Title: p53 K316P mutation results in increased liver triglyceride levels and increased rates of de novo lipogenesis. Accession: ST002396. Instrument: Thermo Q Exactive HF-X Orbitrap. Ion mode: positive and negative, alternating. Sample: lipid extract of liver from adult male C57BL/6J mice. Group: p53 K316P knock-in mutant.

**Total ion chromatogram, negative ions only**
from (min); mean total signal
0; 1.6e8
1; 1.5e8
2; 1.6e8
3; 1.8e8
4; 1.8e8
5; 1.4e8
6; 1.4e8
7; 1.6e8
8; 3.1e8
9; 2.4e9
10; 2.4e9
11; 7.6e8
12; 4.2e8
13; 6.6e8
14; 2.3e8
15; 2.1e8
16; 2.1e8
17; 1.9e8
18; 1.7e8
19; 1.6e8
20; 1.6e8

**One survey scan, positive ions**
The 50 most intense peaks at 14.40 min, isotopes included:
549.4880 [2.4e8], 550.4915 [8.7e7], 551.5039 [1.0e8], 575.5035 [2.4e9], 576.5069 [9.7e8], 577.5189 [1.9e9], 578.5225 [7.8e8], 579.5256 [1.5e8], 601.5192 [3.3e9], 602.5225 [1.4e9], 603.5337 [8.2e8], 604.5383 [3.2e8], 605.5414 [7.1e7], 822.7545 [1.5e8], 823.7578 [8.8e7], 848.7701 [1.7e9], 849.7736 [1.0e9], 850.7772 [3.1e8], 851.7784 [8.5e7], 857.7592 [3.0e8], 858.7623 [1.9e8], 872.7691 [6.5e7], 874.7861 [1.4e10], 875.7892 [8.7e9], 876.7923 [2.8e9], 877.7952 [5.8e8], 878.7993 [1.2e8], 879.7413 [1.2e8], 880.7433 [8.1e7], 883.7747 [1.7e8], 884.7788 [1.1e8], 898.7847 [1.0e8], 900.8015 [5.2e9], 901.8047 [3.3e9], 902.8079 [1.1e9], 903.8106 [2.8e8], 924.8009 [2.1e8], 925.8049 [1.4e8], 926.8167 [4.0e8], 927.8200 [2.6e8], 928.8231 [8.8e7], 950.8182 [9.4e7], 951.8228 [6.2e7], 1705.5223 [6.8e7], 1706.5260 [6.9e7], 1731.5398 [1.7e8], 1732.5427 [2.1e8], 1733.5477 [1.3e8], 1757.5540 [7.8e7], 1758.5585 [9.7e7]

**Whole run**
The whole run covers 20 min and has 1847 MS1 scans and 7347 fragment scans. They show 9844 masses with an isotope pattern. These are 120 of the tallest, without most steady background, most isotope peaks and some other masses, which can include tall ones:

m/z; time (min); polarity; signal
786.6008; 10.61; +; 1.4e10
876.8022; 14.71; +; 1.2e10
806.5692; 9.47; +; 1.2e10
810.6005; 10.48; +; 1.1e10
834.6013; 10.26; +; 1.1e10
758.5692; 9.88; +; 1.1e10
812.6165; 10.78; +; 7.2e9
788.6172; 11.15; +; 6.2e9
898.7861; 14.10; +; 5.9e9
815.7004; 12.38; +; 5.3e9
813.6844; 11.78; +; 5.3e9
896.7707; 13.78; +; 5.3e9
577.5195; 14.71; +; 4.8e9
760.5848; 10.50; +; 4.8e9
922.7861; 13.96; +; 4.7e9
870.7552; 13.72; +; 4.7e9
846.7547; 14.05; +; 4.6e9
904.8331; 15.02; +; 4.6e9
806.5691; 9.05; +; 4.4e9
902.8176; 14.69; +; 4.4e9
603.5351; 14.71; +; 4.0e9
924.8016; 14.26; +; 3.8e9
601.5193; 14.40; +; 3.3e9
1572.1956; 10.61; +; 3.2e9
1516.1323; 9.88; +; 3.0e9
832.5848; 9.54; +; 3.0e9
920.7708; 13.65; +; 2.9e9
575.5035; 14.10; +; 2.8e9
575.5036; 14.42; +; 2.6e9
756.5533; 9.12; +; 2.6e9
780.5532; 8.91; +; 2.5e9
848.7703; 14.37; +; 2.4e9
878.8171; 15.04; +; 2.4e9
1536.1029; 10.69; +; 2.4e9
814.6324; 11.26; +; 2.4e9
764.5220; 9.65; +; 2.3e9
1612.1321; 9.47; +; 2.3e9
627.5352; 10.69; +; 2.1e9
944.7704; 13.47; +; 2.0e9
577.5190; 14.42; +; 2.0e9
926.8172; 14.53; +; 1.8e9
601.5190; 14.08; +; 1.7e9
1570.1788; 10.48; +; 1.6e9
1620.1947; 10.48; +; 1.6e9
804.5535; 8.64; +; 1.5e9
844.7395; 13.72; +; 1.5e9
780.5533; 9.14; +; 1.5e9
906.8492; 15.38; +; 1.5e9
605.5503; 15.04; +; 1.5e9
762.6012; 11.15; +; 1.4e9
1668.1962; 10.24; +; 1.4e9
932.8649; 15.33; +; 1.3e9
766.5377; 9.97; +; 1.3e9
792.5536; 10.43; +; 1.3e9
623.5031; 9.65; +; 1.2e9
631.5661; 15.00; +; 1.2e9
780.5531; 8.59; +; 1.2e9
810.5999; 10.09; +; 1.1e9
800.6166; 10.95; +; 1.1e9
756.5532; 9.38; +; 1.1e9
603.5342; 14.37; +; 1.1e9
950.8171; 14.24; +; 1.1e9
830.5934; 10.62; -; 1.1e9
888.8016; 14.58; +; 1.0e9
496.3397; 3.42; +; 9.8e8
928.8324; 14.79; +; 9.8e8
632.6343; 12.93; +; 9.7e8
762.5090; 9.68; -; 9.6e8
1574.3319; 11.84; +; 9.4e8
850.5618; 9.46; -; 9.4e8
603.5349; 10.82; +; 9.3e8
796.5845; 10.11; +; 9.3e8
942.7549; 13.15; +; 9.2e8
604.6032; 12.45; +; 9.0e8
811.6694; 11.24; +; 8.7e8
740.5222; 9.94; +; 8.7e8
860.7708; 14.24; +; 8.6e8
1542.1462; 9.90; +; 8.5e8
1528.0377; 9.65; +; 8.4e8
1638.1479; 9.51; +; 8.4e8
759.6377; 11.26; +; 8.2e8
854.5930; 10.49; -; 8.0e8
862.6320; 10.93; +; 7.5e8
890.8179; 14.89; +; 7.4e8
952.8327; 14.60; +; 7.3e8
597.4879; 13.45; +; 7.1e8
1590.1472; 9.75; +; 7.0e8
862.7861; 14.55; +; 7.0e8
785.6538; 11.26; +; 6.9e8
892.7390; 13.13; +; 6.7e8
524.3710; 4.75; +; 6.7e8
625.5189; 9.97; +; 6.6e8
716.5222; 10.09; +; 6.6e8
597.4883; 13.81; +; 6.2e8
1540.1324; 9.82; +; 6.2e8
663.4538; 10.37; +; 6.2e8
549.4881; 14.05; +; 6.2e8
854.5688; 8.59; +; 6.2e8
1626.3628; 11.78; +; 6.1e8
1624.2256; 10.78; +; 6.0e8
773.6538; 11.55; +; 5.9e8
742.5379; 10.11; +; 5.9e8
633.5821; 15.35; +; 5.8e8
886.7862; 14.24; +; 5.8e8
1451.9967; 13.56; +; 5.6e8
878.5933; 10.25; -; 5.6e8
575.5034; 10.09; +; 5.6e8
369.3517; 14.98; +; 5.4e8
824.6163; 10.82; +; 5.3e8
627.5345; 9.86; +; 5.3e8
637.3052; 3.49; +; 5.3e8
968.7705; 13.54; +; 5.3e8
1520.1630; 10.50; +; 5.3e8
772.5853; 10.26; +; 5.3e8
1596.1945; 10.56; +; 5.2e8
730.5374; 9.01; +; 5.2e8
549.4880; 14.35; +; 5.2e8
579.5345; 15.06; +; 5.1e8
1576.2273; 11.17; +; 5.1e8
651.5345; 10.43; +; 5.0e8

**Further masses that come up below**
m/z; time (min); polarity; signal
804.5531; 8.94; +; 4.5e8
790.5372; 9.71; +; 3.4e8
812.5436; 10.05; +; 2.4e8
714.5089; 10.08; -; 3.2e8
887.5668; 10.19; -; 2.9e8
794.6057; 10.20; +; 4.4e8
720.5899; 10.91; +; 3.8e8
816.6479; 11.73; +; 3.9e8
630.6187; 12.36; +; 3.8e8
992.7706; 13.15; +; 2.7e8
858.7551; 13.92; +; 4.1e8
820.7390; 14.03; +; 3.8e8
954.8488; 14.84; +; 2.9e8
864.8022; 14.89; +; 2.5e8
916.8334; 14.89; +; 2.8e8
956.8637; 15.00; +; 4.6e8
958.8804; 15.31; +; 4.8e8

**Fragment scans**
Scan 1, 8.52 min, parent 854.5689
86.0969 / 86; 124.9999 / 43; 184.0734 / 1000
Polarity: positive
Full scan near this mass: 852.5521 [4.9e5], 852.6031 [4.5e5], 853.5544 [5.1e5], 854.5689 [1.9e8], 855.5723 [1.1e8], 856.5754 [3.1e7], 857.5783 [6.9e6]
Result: Lipid PC 42:10 (C50H80NO8P, [M+H]+); chains and positions are not fixed. (p = 0.99).
Peaks: 86.0969: C5H12N+ | 124.9999: C2H6O4P+ | 184.0734: C5H15NO4P+

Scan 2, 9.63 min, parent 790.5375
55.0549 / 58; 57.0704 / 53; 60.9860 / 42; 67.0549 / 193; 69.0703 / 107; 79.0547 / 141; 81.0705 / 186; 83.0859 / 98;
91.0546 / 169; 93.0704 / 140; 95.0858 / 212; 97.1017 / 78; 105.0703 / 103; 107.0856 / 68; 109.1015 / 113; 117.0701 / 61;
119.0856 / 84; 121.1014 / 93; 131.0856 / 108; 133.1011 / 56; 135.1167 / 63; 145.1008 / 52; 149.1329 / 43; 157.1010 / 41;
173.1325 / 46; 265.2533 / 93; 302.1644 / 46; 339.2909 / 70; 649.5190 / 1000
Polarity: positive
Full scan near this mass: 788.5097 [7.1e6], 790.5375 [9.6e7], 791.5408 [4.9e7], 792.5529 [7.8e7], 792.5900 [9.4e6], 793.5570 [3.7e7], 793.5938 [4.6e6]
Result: Lipid: PE 40:7 (C45H76NO8P, [M+H]+). Only the total of carbons and double bonds is known.
Peaks: 55.0549: C4H7+ | 57.0704: C4H9+ | 67.0549: C5H7+ | 69.0703: C5H9+ | 79.0547: C6H7+ | 81.0705: C6H9+ | 83.0859: C6H11+ | 91.0546: C7H7+ | 93.0704: C7H9+ | 95.0858: C7H11+ | 97.1017: C7H13+ | 105.0703: C8H9+ | 107.0856: C8H11+ | 109.1015: C8H13+ | 117.0701: C9H9+ | 119.0856: C9H11+ | 121.1014: C9H13+ | 131.0856: C10H11+ | 133.1011: C10H13+ | 135.1167: C10H15+ | 145.1008: C11H13+ | 149.1329: C11H17+ | 157.1010: C12H13+ | 173.1325: C13H17+ | 265.2533: C18H33O+ | 339.2909: C21H39O3+

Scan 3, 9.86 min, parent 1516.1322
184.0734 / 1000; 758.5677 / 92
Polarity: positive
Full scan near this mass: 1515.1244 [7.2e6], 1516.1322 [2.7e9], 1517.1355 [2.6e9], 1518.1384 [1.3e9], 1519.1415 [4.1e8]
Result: Likely the lipid PC 34:2 (C42H80NO8P, [2M+H]+). Another ion of the same compound would help confirm this. (p = 0.83).
Peaks: 184.0734: C5H15NO4P+

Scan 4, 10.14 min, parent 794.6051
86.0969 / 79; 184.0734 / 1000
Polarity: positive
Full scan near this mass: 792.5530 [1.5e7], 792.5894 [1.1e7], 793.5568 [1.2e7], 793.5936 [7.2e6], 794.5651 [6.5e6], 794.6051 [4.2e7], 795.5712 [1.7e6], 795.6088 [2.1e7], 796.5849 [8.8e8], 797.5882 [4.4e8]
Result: Level 3: PC O-38:5 | C46H84NO7P | [M+H]+. Only the total of carbons and double bonds is known.
Peaks: 86.0969: C5H12N+ | 184.0734: C5H15NO4P+

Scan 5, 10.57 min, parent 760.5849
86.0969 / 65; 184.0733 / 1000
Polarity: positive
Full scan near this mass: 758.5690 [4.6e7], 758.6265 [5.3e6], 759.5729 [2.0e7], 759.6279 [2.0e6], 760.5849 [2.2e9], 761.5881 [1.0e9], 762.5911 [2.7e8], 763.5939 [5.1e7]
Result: Level 3: PC 34:1 | C42H82NO8P | [M+H]+.
Peaks: 86.0969: C5H12N+ | 184.0733: C5H15NO4P+

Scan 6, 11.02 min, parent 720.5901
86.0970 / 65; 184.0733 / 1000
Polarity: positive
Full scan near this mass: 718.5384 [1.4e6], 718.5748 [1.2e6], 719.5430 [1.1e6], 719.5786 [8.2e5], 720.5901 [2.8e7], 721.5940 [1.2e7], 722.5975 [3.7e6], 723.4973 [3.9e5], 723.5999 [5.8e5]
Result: ether phosphatidylcholine; PC O-32:0; C40H82NO7P; [M+H]+.
Peaks: 86.0970: C5H12N+ | 184.0733: C5H15NO4P+

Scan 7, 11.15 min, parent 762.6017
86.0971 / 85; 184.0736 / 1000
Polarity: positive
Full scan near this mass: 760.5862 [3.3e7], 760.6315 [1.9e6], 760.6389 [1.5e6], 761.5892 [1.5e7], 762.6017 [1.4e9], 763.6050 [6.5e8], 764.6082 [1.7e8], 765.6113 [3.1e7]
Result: Fragments are those of a phosphatidylcholine. Mass fits PC 34:0, C42H84NO8P, as [M+H]+.
Peaks: 86.0971: C5H12N+ | 184.0736: C5H15NO4P+

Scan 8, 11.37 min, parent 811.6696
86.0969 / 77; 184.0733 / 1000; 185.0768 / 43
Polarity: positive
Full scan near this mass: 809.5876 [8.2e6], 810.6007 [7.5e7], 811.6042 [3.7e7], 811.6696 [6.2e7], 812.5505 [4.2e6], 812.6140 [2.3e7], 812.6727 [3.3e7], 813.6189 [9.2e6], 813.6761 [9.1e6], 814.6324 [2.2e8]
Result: Likely the lipid SM 42:3;O2 (C47H91N2O6P, [M+H]+). (p = 0.76).
Peaks: 86.0969: C5H12N+ | 184.0733: C5H15NO4P+

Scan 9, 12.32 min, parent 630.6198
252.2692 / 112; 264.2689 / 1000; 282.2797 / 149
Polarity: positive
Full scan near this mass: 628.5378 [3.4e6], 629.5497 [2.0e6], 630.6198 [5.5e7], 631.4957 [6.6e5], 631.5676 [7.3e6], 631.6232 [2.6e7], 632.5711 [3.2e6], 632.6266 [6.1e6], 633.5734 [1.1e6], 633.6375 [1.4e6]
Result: [M+H-H2O]+ of Cer 18:1;O2/24:1, C42H81NO3 (rule-based lipid annotation).
Peaks: 252.2692: C17H34N+ | 264.2689: C18H34N+ | 282.2797: C18H36NO+

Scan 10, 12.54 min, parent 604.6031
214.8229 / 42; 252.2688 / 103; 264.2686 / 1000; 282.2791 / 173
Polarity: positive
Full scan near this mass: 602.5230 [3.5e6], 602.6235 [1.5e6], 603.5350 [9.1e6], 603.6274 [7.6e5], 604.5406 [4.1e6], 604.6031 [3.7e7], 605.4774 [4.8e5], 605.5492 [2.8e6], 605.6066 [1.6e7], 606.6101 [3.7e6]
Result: ceramide; Cer 18:1;O2/22:0; C40H79NO3; [M+H-H2O]+. Double-bond positions are not determined.
Peaks: 252.2688: C17H34N+ | 264.2686: C18H34N+ | 282.2791: C18H36NO+

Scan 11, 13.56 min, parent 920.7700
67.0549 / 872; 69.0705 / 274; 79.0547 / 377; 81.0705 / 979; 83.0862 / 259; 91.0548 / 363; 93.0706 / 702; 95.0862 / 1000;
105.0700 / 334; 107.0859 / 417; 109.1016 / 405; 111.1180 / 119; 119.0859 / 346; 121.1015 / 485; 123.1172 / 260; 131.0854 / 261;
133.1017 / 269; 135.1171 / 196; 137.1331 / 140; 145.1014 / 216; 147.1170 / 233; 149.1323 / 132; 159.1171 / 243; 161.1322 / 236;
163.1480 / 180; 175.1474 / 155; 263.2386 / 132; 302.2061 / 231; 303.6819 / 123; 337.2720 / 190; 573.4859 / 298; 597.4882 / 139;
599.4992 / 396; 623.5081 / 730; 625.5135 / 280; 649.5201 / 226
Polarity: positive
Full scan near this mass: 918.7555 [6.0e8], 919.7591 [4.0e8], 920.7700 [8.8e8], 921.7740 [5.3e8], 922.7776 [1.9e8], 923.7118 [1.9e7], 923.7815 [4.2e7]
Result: Level 3: TG 56:8 | C59H98O6 | [M+NH4]+.
Peaks: 67.0549: C5H7+ | 69.0705: C5H9+ | 79.0547: C6H7+ | 81.0705: C6H9+ | 83.0862: C6H11+ | 91.0548: C7H7+ | 93.0706: C7H9+ | 95.0862: C7H11+ | 105.0700: C8H9+ | 107.0859: C8H11+ | 109.1016: C8H13+ | 111.1180: C8H15+ | 119.0859: C9H11+ | 121.1015: C9H13+ | 123.1172: C9H15+ | 131.0854: C10H11+ | 133.1017: C10H13+ | 135.1171: C10H15+ | 137.1331: C10H17+ | 145.1014: C11H13+ | 147.1170: C11H15+ | 149.1323: C11H17+ | 159.1171: C12H15+ | 161.1322: C12H17+ | 163.1480: C12H19+ | 263.2386: C18H31O+ | 597.4882: C39H65O4+ | 623.5081: C41H67O4+ | 649.5201: C43H69O4+

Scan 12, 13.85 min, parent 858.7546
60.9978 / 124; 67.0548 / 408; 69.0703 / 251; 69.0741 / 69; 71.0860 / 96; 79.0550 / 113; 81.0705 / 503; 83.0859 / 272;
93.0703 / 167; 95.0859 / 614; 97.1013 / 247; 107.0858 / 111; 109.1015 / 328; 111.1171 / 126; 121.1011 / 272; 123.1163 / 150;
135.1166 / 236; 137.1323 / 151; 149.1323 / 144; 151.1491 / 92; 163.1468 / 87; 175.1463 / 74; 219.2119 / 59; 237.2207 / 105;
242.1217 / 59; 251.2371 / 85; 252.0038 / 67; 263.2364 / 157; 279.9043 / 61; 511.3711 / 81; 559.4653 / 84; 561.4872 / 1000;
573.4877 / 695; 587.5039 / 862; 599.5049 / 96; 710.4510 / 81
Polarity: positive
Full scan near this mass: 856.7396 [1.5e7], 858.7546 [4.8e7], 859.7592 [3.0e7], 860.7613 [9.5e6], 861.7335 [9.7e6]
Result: [M+NH4]+ of TG 51:4, C54H96O6 (rule-based lipid annotation).
Peaks: 67.0548: C5H7+ | 69.0703: C5H9+ | 71.0860: C5H11+ | 79.0550: C6H7+ | 81.0705: C6H9+ | 83.0859: C6H11+ | 93.0703: C7H9+ | 95.0859: C7H11+ | 97.1013: C7H13+ | 107.0858: C8H11+ | 109.1015: C8H13+ | 111.1171: C8H15+ | 121.1011: C9H13+ | 123.1163: C9H15+ | 135.1166: C10H15+ | 137.1323: C10H17+ | 149.1323: C11H17+ | 151.1491: C11H19+ | 219.2119: C16H27+ | 251.2371: C17H31O+ | 573.4877: C37H65O4+ | 587.5039: C38H67O4+ | 599.5049: C39H67O4+

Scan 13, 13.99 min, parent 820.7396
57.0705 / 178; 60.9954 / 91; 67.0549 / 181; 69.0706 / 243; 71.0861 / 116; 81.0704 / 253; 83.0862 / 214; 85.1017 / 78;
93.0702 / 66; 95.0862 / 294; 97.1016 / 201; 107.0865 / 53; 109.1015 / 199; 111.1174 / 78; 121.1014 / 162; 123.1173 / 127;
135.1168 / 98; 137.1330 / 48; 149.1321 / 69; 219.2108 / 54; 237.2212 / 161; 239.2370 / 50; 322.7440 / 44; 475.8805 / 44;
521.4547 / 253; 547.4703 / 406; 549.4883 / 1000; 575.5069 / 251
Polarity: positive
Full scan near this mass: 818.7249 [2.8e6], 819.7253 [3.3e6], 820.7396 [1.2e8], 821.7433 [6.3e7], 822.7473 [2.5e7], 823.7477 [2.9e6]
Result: Lipid: TG 48:2 (C51H94O6, [M+NH4]+). Only the total of carbons and double bonds is known.
Peaks: 57.0705: C4H9+ | 67.0549: C5H7+ | 69.0706: C5H9+ | 71.0861: C5H11+ | 81.0704: C6H9+ | 83.0862: C6H11+ | 85.1017: C6H13+ | 93.0702: C7H9+ | 95.0862: C7H11+ | 97.1016: C7H13+ | 107.0865: C8H11+ | 109.1015: C8H13+ | 111.1174: C8H15+ | 121.1014: C9H13+ | 123.1173: C9H15+ | 135.1168: C10H15+ | 137.1330: C10H17+ | 149.1321: C11H17+ | 219.2108: C16H27+ | 237.2212: C16H29O+ | 239.2370: C16H31O+ | 549.4883: C35H65O4+ | 575.5069: C37H67O4+

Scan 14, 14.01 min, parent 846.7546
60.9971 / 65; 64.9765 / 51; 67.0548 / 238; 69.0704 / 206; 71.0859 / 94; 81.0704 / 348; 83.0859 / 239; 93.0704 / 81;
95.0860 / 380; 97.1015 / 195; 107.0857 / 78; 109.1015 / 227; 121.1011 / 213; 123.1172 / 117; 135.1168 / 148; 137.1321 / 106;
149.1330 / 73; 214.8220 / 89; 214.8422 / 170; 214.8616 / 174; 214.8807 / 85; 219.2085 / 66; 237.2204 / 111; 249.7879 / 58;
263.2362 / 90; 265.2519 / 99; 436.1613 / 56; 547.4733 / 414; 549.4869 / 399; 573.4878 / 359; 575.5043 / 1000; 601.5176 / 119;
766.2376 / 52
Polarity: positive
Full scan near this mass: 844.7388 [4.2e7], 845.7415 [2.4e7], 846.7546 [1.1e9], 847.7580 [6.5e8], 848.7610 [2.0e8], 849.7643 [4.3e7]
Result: triacylglycerol; TG 50:3; C53H96O6; [M+NH4]+.
Peaks: 67.0548: C5H7+ | 69.0704: C5H9+ | 71.0859: C5H11+ | 81.0704: C6H9+ | 83.0859: C6H11+ | 93.0704: C7H9+ | 95.0860: C7H11+ | 97.1015: C7H13+ | 107.0857: C8H11+ | 109.1015: C8H13+ | 121.1011: C9H13+ | 123.1172: C9H15+ | 135.1168: C10H15+ | 137.1321: C10H17+ | 149.1330: C11H17+ | 547.4733: C35H63O4+ | 573.4878: C37H65O4+ | 575.5043: C37H67O4+

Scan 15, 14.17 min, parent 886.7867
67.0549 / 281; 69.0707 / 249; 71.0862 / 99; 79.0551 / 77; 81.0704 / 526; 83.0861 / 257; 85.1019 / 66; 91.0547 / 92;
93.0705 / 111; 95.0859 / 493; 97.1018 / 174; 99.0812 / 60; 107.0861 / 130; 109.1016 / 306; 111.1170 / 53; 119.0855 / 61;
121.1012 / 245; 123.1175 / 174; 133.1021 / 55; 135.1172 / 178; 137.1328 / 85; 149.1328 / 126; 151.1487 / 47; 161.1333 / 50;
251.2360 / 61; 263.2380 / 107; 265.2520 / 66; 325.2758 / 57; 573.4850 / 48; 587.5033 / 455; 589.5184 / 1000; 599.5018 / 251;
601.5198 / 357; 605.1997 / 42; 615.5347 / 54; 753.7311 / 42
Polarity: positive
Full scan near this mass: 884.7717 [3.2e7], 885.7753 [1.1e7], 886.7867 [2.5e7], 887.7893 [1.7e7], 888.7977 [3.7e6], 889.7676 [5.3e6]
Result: [M+NH4]+ of TG 53:4, C56H100O6 (rule-based lipid annotation).
Peaks: 67.0549: C5H7+ | 69.0707: C5H9+ | 71.0862: C5H11+ | 79.0551: C6H7+ | 81.0704: C6H9+ | 83.0861: C6H11+ | 85.1019: C6H13+ | 91.0547: C7H7+ | 93.0705: C7H9+ | 95.0859: C7H11+ | 97.1018: C7H13+ | 99.0812: C6H11O+ | 107.0861: C8H11+ | 109.1016: C8H13+ | 111.1170: C8H15+ | 119.0855: C9H11+ | 121.1012: C9H13+ | 123.1175: C9H15+ | 133.1021: C10H13+ | 135.1172: C10H15+ | 137.1328: C10H17+ | 149.1328: C11H17+ | 151.1487: C11H19+ | 161.1333: C12H17+ | 263.2380: C18H31O+ | 325.2758: C20H37O3+ | 587.5033: C38H67O4+ | 601.5198: C39H69O4+ | 615.5347: C40H71O4+ | 753.7311: C55H93+

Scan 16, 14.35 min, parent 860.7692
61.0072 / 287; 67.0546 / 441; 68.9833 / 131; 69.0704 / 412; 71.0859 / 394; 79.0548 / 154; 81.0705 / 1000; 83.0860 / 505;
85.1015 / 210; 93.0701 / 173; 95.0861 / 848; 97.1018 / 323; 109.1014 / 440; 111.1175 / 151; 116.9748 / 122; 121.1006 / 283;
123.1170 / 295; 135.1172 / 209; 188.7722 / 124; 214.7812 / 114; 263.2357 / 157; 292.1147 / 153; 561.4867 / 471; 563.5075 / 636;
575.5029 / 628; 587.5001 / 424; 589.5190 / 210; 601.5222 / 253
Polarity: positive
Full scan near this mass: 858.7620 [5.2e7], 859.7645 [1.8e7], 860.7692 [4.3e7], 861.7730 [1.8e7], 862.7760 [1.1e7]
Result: Lipid: TG 51:3 (C54H98O6, [M+NH4]+).
Peaks: 67.0546: C5H7+ | 69.0704: C5H9+ | 71.0859: C5H11+ | 79.0548: C6H7+ | 81.0705: C6H9+ | 83.0860: C6H11+ | 85.1015: C6H13+ | 93.0701: C7H9+ | 95.0861: C7H11+ | 97.1018: C7H13+ | 109.1014: C8H13+ | 111.1175: C8H15+ | 123.1170: C9H15+ | 135.1172: C10H15+ | 563.5075: C36H67O4+ | 589.5190: C38H69O4+ | 601.5222: C39H69O4+

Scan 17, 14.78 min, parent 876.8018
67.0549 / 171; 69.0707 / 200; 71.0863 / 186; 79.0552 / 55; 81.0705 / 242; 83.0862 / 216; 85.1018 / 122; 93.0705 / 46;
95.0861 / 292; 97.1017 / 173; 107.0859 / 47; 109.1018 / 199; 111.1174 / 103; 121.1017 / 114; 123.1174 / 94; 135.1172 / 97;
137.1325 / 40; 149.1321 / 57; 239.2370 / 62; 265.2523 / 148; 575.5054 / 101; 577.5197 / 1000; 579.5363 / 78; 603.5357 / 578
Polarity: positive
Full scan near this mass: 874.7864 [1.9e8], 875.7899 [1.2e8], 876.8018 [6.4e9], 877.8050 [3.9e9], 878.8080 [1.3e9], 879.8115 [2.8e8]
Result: Lipid: TG 52:2 (C55H102O6, [M+NH4]+). Sum composition; the individual chains are not resolved.
Peaks: 67.0549: C5H7+ | 69.0707: C5H9+ | 71.0863: C5H11+ | 79.0552: C6H7+ | 81.0705: C6H9+ | 83.0862: C6H11+ | 85.1018: C6H13+ | 93.0705: C7H9+ | 95.0861: C7H11+ | 97.1017: C7H13+ | 107.0859: C8H11+ | 109.1018: C8H13+ | 111.1174: C8H15+ | 121.1017: C9H13+ | 123.1174: C9H15+ | 135.1172: C10H15+ | 137.1325: C10H17+ | 149.1321: C11H17+ | 239.2370: C16H31O+ | 575.5054: C37H67O4+ | 577.5197: C37H69O4+ | 579.5363: C37H71O4+ | 603.5357: C39H71O4+

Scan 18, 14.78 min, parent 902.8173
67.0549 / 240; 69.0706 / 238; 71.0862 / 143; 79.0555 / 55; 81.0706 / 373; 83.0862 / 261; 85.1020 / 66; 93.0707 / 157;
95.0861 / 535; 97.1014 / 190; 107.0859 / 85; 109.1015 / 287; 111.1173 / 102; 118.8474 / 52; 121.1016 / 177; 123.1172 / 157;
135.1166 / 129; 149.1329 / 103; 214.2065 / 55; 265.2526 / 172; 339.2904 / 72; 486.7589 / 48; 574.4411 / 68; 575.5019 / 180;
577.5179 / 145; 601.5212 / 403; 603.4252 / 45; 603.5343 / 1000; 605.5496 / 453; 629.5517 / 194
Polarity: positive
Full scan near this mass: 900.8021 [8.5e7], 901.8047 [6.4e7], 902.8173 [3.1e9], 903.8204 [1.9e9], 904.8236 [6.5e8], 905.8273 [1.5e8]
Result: Level 3: TG 54:3 | C57H104O6 | [M+NH4]+. Sum composition; the individual chains are not resolved.
Peaks: 67.0549: C5H7+ | 69.0706: C5H9+ | 71.0862: C5H11+ | 79.0555: C6H7+ | 81.0706: C6H9+ | 83.0862: C6H11+ | 85.1020: C6H13+ | 93.0707: C7H9+ | 95.0861: C7H11+ | 97.1014: C7H13+ | 107.0859: C8H11+ | 109.1015: C8H13+ | 111.1173: C8H15+ | 121.1016: C9H13+ | 123.1172: C9H15+ | 135.1166: C10H15+ | 149.1329: C11H17+ | 265.2526: C18H33O+ | 339.2904: C21H39O3+ | 601.5212: C39H69O4+ | 629.5517: C41H73O4+

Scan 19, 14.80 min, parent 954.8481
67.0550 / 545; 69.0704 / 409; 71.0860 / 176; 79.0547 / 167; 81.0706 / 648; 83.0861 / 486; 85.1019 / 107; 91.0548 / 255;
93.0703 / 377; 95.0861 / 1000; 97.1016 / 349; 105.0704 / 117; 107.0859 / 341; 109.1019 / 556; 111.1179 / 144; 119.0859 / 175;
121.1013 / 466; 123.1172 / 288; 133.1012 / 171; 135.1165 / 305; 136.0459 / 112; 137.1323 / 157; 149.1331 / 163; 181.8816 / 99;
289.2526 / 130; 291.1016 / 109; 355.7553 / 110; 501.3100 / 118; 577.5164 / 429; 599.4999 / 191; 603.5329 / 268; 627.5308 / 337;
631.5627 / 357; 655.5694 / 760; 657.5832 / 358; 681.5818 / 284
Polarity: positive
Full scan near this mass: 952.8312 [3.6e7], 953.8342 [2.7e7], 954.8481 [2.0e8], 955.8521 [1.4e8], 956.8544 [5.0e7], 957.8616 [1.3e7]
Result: Lipid: TG 58:5 (C61H108O6, [M+NH4]+). Only the total of carbons and double bonds is known.
Peaks: 67.0550: C5H7+ | 69.0704: C5H9+ | 71.0860: C5H11+ | 79.0547: C6H7+ | 81.0706: C6H9+ | 83.0861: C6H11+ | 85.1019: C6H13+ | 91.0548: C7H7+ | 93.0703: C7H9+ | 95.0861: C7H11+ | 97.1016: C7H13+ | 105.0704: C8H9+ | 107.0859: C8H11+ | 109.1019: C8H13+ | 111.1179: C8H15+ | 119.0859: C9H11+ | 121.1013: C9H13+ | 123.1172: C9H15+ | 133.1012: C10H13+ | 135.1165: C10H15+ | 137.1323: C10H17+ | 149.1331: C11H17+ | 289.2526: C20H33O+ | 655.5694: C43H75O4+ | 657.5832: C43H77O4+ | 681.5818: C45H77O4+

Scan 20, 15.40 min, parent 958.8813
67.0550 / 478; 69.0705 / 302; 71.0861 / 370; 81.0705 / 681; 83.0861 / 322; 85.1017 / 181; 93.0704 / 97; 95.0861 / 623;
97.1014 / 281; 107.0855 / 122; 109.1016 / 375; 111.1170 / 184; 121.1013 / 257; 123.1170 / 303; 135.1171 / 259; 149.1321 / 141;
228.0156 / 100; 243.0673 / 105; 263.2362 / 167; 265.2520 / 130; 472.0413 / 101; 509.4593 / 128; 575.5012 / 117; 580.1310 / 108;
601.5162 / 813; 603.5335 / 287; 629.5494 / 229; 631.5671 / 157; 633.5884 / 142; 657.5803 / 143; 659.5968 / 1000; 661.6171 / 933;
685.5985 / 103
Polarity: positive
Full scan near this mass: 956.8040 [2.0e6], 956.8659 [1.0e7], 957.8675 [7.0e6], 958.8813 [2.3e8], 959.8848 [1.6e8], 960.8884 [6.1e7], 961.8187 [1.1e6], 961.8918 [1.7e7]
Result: Lipid: TG 58:3 (C61H112O6, [M+NH4]+).
Peaks: 67.0550: C5H7+ | 69.0705: C5H9+ | 71.0861: C5H11+ | 81.0705: C6H9+ | 83.0861: C6H11+ | 85.1017: C6H13+ | 93.0704: C7H9+ | 95.0861: C7H11+ | 97.1014: C7H13+ | 107.0855: C8H11+ | 109.1016: C8H13+ | 111.1170: C8H15+ | 121.1013: C9H13+ | 123.1170: C9H15+ | 135.1171: C10H15+ | 149.1321: C11H17+ | 509.4593: C32H61O4+ | 631.5671: C41H75O4+ | 661.6171: C43H81O4+

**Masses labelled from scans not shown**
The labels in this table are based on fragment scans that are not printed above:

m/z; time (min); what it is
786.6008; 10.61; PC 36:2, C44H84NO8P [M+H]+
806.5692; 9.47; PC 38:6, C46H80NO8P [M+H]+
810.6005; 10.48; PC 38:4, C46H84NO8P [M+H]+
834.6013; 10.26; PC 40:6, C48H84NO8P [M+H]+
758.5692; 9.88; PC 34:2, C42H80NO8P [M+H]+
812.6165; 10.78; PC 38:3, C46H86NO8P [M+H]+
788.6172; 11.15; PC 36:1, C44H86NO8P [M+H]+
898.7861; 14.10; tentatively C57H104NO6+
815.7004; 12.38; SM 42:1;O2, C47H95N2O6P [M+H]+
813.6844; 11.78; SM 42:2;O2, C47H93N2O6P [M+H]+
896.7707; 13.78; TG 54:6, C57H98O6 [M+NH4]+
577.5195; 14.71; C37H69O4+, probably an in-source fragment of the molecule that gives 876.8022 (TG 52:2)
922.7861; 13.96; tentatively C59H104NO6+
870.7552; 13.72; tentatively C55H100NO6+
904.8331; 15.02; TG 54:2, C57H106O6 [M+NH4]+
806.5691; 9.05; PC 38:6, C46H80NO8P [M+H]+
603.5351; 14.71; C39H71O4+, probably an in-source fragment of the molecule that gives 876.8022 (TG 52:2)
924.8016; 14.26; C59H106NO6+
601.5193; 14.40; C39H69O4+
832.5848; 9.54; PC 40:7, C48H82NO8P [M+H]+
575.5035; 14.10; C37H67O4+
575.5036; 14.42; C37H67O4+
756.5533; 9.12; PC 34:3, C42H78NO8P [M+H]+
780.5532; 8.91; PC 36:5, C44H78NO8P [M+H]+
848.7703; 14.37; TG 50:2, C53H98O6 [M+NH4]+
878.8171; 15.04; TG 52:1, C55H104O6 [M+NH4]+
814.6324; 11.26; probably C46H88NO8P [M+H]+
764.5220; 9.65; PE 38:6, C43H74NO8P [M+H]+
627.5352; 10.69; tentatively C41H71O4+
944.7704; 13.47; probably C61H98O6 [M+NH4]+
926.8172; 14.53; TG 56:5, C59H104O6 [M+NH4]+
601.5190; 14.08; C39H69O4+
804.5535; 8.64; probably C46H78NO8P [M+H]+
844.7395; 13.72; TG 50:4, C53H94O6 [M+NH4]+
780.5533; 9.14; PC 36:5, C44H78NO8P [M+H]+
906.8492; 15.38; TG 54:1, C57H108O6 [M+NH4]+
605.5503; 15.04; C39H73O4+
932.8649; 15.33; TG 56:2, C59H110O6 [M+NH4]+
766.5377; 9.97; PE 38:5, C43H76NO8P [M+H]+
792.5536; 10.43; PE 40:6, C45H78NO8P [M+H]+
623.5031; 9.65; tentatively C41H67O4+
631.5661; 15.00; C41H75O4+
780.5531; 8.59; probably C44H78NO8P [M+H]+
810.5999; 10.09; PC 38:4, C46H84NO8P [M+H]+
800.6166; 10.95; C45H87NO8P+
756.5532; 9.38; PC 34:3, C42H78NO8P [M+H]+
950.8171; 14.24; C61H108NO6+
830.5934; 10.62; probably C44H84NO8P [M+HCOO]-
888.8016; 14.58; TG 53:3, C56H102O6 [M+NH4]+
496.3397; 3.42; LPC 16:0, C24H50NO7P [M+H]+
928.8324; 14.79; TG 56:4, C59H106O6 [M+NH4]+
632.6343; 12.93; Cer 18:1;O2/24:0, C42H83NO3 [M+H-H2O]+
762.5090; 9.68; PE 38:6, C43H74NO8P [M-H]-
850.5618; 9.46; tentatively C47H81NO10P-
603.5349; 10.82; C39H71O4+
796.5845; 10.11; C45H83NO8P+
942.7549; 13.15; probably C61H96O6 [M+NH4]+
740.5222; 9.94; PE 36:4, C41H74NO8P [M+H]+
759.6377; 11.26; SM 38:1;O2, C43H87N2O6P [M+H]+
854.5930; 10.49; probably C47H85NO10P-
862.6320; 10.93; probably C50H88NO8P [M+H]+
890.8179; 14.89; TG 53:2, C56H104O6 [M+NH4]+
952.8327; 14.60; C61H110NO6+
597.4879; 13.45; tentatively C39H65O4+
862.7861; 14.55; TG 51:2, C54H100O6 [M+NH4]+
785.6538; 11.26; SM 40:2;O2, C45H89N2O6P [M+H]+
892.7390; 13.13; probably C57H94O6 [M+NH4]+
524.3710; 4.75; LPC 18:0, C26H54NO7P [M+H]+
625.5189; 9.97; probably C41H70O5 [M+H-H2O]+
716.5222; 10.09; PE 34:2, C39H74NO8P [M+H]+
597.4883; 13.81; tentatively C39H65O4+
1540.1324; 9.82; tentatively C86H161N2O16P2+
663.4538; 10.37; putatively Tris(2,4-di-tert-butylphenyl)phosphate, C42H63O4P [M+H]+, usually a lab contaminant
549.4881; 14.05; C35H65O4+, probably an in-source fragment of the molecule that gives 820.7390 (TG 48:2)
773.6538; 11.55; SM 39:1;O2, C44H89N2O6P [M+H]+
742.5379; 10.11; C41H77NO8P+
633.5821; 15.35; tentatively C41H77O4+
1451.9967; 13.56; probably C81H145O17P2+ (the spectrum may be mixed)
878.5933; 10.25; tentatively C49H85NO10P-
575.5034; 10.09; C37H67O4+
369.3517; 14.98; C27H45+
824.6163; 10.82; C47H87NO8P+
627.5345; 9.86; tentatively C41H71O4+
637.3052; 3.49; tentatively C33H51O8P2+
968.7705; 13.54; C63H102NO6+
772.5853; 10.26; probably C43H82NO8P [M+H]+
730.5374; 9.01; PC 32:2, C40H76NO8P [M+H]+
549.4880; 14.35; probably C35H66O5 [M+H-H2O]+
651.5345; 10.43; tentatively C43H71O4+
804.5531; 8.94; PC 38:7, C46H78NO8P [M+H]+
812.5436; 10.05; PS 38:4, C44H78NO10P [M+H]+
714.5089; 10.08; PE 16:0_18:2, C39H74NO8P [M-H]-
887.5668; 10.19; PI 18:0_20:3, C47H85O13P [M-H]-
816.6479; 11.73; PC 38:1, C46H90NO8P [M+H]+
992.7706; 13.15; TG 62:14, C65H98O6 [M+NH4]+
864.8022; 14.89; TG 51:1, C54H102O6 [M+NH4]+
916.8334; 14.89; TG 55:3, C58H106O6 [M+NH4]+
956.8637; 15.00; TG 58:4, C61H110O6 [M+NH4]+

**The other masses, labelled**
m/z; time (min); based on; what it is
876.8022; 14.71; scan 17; TG 52:2, C55H102O6 [M+NH4]+
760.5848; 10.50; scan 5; PC 34:1, C42H82NO8P [M+H]+
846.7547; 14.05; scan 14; TG 50:3, C53H96O6 [M+NH4]+
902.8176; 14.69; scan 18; TG 54:3, C57H104O6 [M+NH4]+
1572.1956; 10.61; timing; probably [2M+H]+ of the molecule that gives 786.6008 (PC 36:2)
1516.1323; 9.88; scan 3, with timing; probably [2M+H]+ of the molecule that gives 758.5692 (PC 34:2)
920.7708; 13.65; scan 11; TG 56:8, C59H98O6 [M+NH4]+
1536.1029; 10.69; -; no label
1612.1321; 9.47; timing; probably [2M+H]+ of the molecule that gives 806.5692 (PC 38:6)
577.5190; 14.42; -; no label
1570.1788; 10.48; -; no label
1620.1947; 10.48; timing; probably [2M+H]+ of the molecule that gives 810.6005 (PC 38:4)
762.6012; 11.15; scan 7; PC 34:0, C42H84NO8P [M+H]+
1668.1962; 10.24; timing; probably [2M+H]+ of the molecule that gives 834.6013 (PC 40:6)
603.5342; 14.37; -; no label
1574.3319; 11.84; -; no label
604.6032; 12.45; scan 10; Cer 18:1;O2/22:0, C40H79NO3 [M+H-H2O]+
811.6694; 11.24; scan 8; likely SM 42:3;O2, C47H91N2O6P [M+H]+
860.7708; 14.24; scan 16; TG 51:3, C54H98O6 [M+NH4]+
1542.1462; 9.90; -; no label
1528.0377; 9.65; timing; probably [2M+H]+ of the molecule that gives 764.5220 (PE 38:6)
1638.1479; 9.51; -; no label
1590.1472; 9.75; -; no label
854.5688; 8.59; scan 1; PC 42:10, C50H80NO8P [M+H]+
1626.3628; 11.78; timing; probably [2M+H]+ of the molecule that gives 813.6844 (SM 42:2;O2)
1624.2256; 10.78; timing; probably [2M+H]+ of the molecule that gives 812.6165 (PC 38:3)
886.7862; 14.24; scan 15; TG 53:4, C56H100O6 [M+NH4]+
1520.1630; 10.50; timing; probably [2M+H]+ of the molecule that gives 760.5848 (PC 34:1)
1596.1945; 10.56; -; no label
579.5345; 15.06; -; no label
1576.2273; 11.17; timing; probably [2M+H]+ of the molecule that gives 788.6172 (PC 36:1)
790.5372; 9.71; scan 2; PE 40:7, C45H76NO8P [M+H]+
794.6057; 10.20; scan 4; PC O-38:5, C46H84NO7P [M+H]+
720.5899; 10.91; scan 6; PC O-32:0, C40H82NO7P [M+H]+
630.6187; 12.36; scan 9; Cer 18:1;O2/24:1, C42H81NO3 [M+H-H2O]+
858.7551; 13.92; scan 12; TG 51:4, C54H96O6 [M+NH4]+
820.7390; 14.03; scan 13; TG 48:2, C51H94O6 [M+NH4]+
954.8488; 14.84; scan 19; TG 58:5, C61H108O6 [M+NH4]+
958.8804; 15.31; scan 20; TG 58:3, C61H112O6 [M+NH4]+

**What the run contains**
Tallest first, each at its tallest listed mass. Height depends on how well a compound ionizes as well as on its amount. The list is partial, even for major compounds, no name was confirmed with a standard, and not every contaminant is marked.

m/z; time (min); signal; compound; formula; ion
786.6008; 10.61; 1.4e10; PC 36:2; C44H84NO8P; [M+H]+
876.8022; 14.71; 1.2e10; TG 52:2; C55H102O6; [M+NH4]+
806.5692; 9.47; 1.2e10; PC 38:6; C46H80NO8P; [M+H]+
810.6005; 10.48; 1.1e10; PC 38:4; C46H84NO8P; [M+H]+
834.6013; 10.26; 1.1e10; PC 40:6; C48H84NO8P; [M+H]+
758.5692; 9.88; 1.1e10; PC 34:2; C42H80NO8P; [M+H]+
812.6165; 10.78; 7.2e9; PC 38:3; C46H86NO8P; [M+H]+
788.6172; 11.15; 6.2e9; PC 36:1; C44H86NO8P; [M+H]+
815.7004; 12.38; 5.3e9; SM 42:1;O2; C47H95N2O6P; [M+H]+
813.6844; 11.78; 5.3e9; SM 42:2;O2; C47H93N2O6P; [M+H]+
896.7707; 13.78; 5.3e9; TG 54:6; C57H98O6; [M+NH4]+
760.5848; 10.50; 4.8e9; PC 34:1; C42H82NO8P; [M+H]+
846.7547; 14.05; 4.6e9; TG 50:3; C53H96O6; [M+NH4]+
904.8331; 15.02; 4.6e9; TG 54:2; C57H106O6; [M+NH4]+
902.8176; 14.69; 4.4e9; TG 54:3; C57H104O6; [M+NH4]+
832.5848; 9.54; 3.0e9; PC 40:7; C48H82NO8P; [M+H]+
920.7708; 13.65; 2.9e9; TG 56:8; C59H98O6; [M+NH4]+
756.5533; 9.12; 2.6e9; PC 34:3; C42H78NO8P; [M+H]+
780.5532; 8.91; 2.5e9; PC 36:5; C44H78NO8P; [M+H]+
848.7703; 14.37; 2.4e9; TG 50:2; C53H98O6; [M+NH4]+
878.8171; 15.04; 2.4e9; TG 52:1; C55H104O6; [M+NH4]+
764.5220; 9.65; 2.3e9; PE 38:6; C43H74NO8P; [M+H]+
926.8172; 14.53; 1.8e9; TG 56:5; C59H104O6; [M+NH4]+
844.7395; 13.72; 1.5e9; TG 50:4; C53H94O6; [M+NH4]+
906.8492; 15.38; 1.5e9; TG 54:1; C57H108O6; [M+NH4]+
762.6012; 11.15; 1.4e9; PC 34:0; C42H84NO8P; [M+H]+
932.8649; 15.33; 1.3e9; TG 56:2; C59H110O6; [M+NH4]+
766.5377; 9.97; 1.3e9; PE 38:5; C43H76NO8P; [M+H]+
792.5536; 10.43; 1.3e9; PE 40:6; C45H78NO8P; [M+H]+
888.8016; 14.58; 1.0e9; TG 53:3; C56H102O6; [M+NH4]+
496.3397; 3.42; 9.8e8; LPC 16:0; C24H50NO7P; [M+H]+
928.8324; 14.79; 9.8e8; TG 56:4; C59H106O6; [M+NH4]+
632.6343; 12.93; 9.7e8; Cer 18:1;O2/24:0; C42H83NO3; [M+H-H2O]+
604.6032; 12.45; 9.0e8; Cer 18:1;O2/22:0; C40H79NO3; [M+H-H2O]+
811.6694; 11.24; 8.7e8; likely SM 42:3;O2; C47H91N2O6P; [M+H]+
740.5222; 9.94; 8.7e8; PE 36:4; C41H74NO8P; [M+H]+
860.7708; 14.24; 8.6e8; TG 51:3; C54H98O6; [M+NH4]+
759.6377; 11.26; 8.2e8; SM 38:1;O2; C43H87N2O6P; [M+H]+
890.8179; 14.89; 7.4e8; TG 53:2; C56H104O6; [M+NH4]+
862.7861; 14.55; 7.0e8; TG 51:2; C54H100O6; [M+NH4]+
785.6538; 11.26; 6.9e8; SM 40:2;O2; C45H89N2O6P; [M+H]+
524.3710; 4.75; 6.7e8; LPC 18:0; C26H54NO7P; [M+H]+
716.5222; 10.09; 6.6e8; PE 34:2; C39H74NO8P; [M+H]+
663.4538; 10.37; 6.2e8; putatively Tris(2,4-di-tert-butylphenyl)phosphate, usually a lab contaminant; C42H63O4P; [M+H]+
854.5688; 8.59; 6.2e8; PC 42:10; C50H80NO8P; [M+H]+
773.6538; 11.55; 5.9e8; SM 39:1;O2; C44H89N2O6P; [M+H]+
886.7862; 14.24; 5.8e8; TG 53:4; C56H100O6; [M+NH4]+
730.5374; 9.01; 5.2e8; PC 32:2; C40H76NO8P; [M+H]+
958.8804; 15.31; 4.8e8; TG 58:3; C61H112O6; [M+NH4]+
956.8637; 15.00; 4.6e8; TG 58:4; C61H110O6; [M+NH4]+
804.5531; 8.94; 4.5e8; PC 38:7; C46H78NO8P; [M+H]+
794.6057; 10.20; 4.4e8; PC O-38:5; C46H84NO7P; [M+H]+
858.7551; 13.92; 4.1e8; TG 51:4; C54H96O6; [M+NH4]+
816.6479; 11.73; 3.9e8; PC 38:1; C46H90NO8P; [M+H]+
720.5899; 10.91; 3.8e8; PC O-32:0; C40H82NO7P; [M+H]+
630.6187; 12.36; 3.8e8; Cer 18:1;O2/24:1; C42H81NO3; [M+H-H2O]+
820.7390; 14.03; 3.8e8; TG 48:2; C51H94O6; [M+NH4]+
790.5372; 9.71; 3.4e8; PE 40:7; C45H76NO8P; [M+H]+
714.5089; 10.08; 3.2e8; PE 16:0_18:2; C39H74NO8P; [M-H]-
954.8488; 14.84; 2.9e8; TG 58:5; C61H108O6; [M+NH4]+
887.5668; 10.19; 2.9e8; PI 18:0_20:3; C47H85O13P; [M-H]-
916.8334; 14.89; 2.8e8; TG 55:3; C58H106O6; [M+NH4]+
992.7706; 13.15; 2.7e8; TG 62:14; C65H98O6; [M+NH4]+
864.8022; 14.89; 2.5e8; TG 51:1; C54H102O6; [M+NH4]+
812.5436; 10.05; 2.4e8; PS 38:4; C44H78NO10P; [M+H]+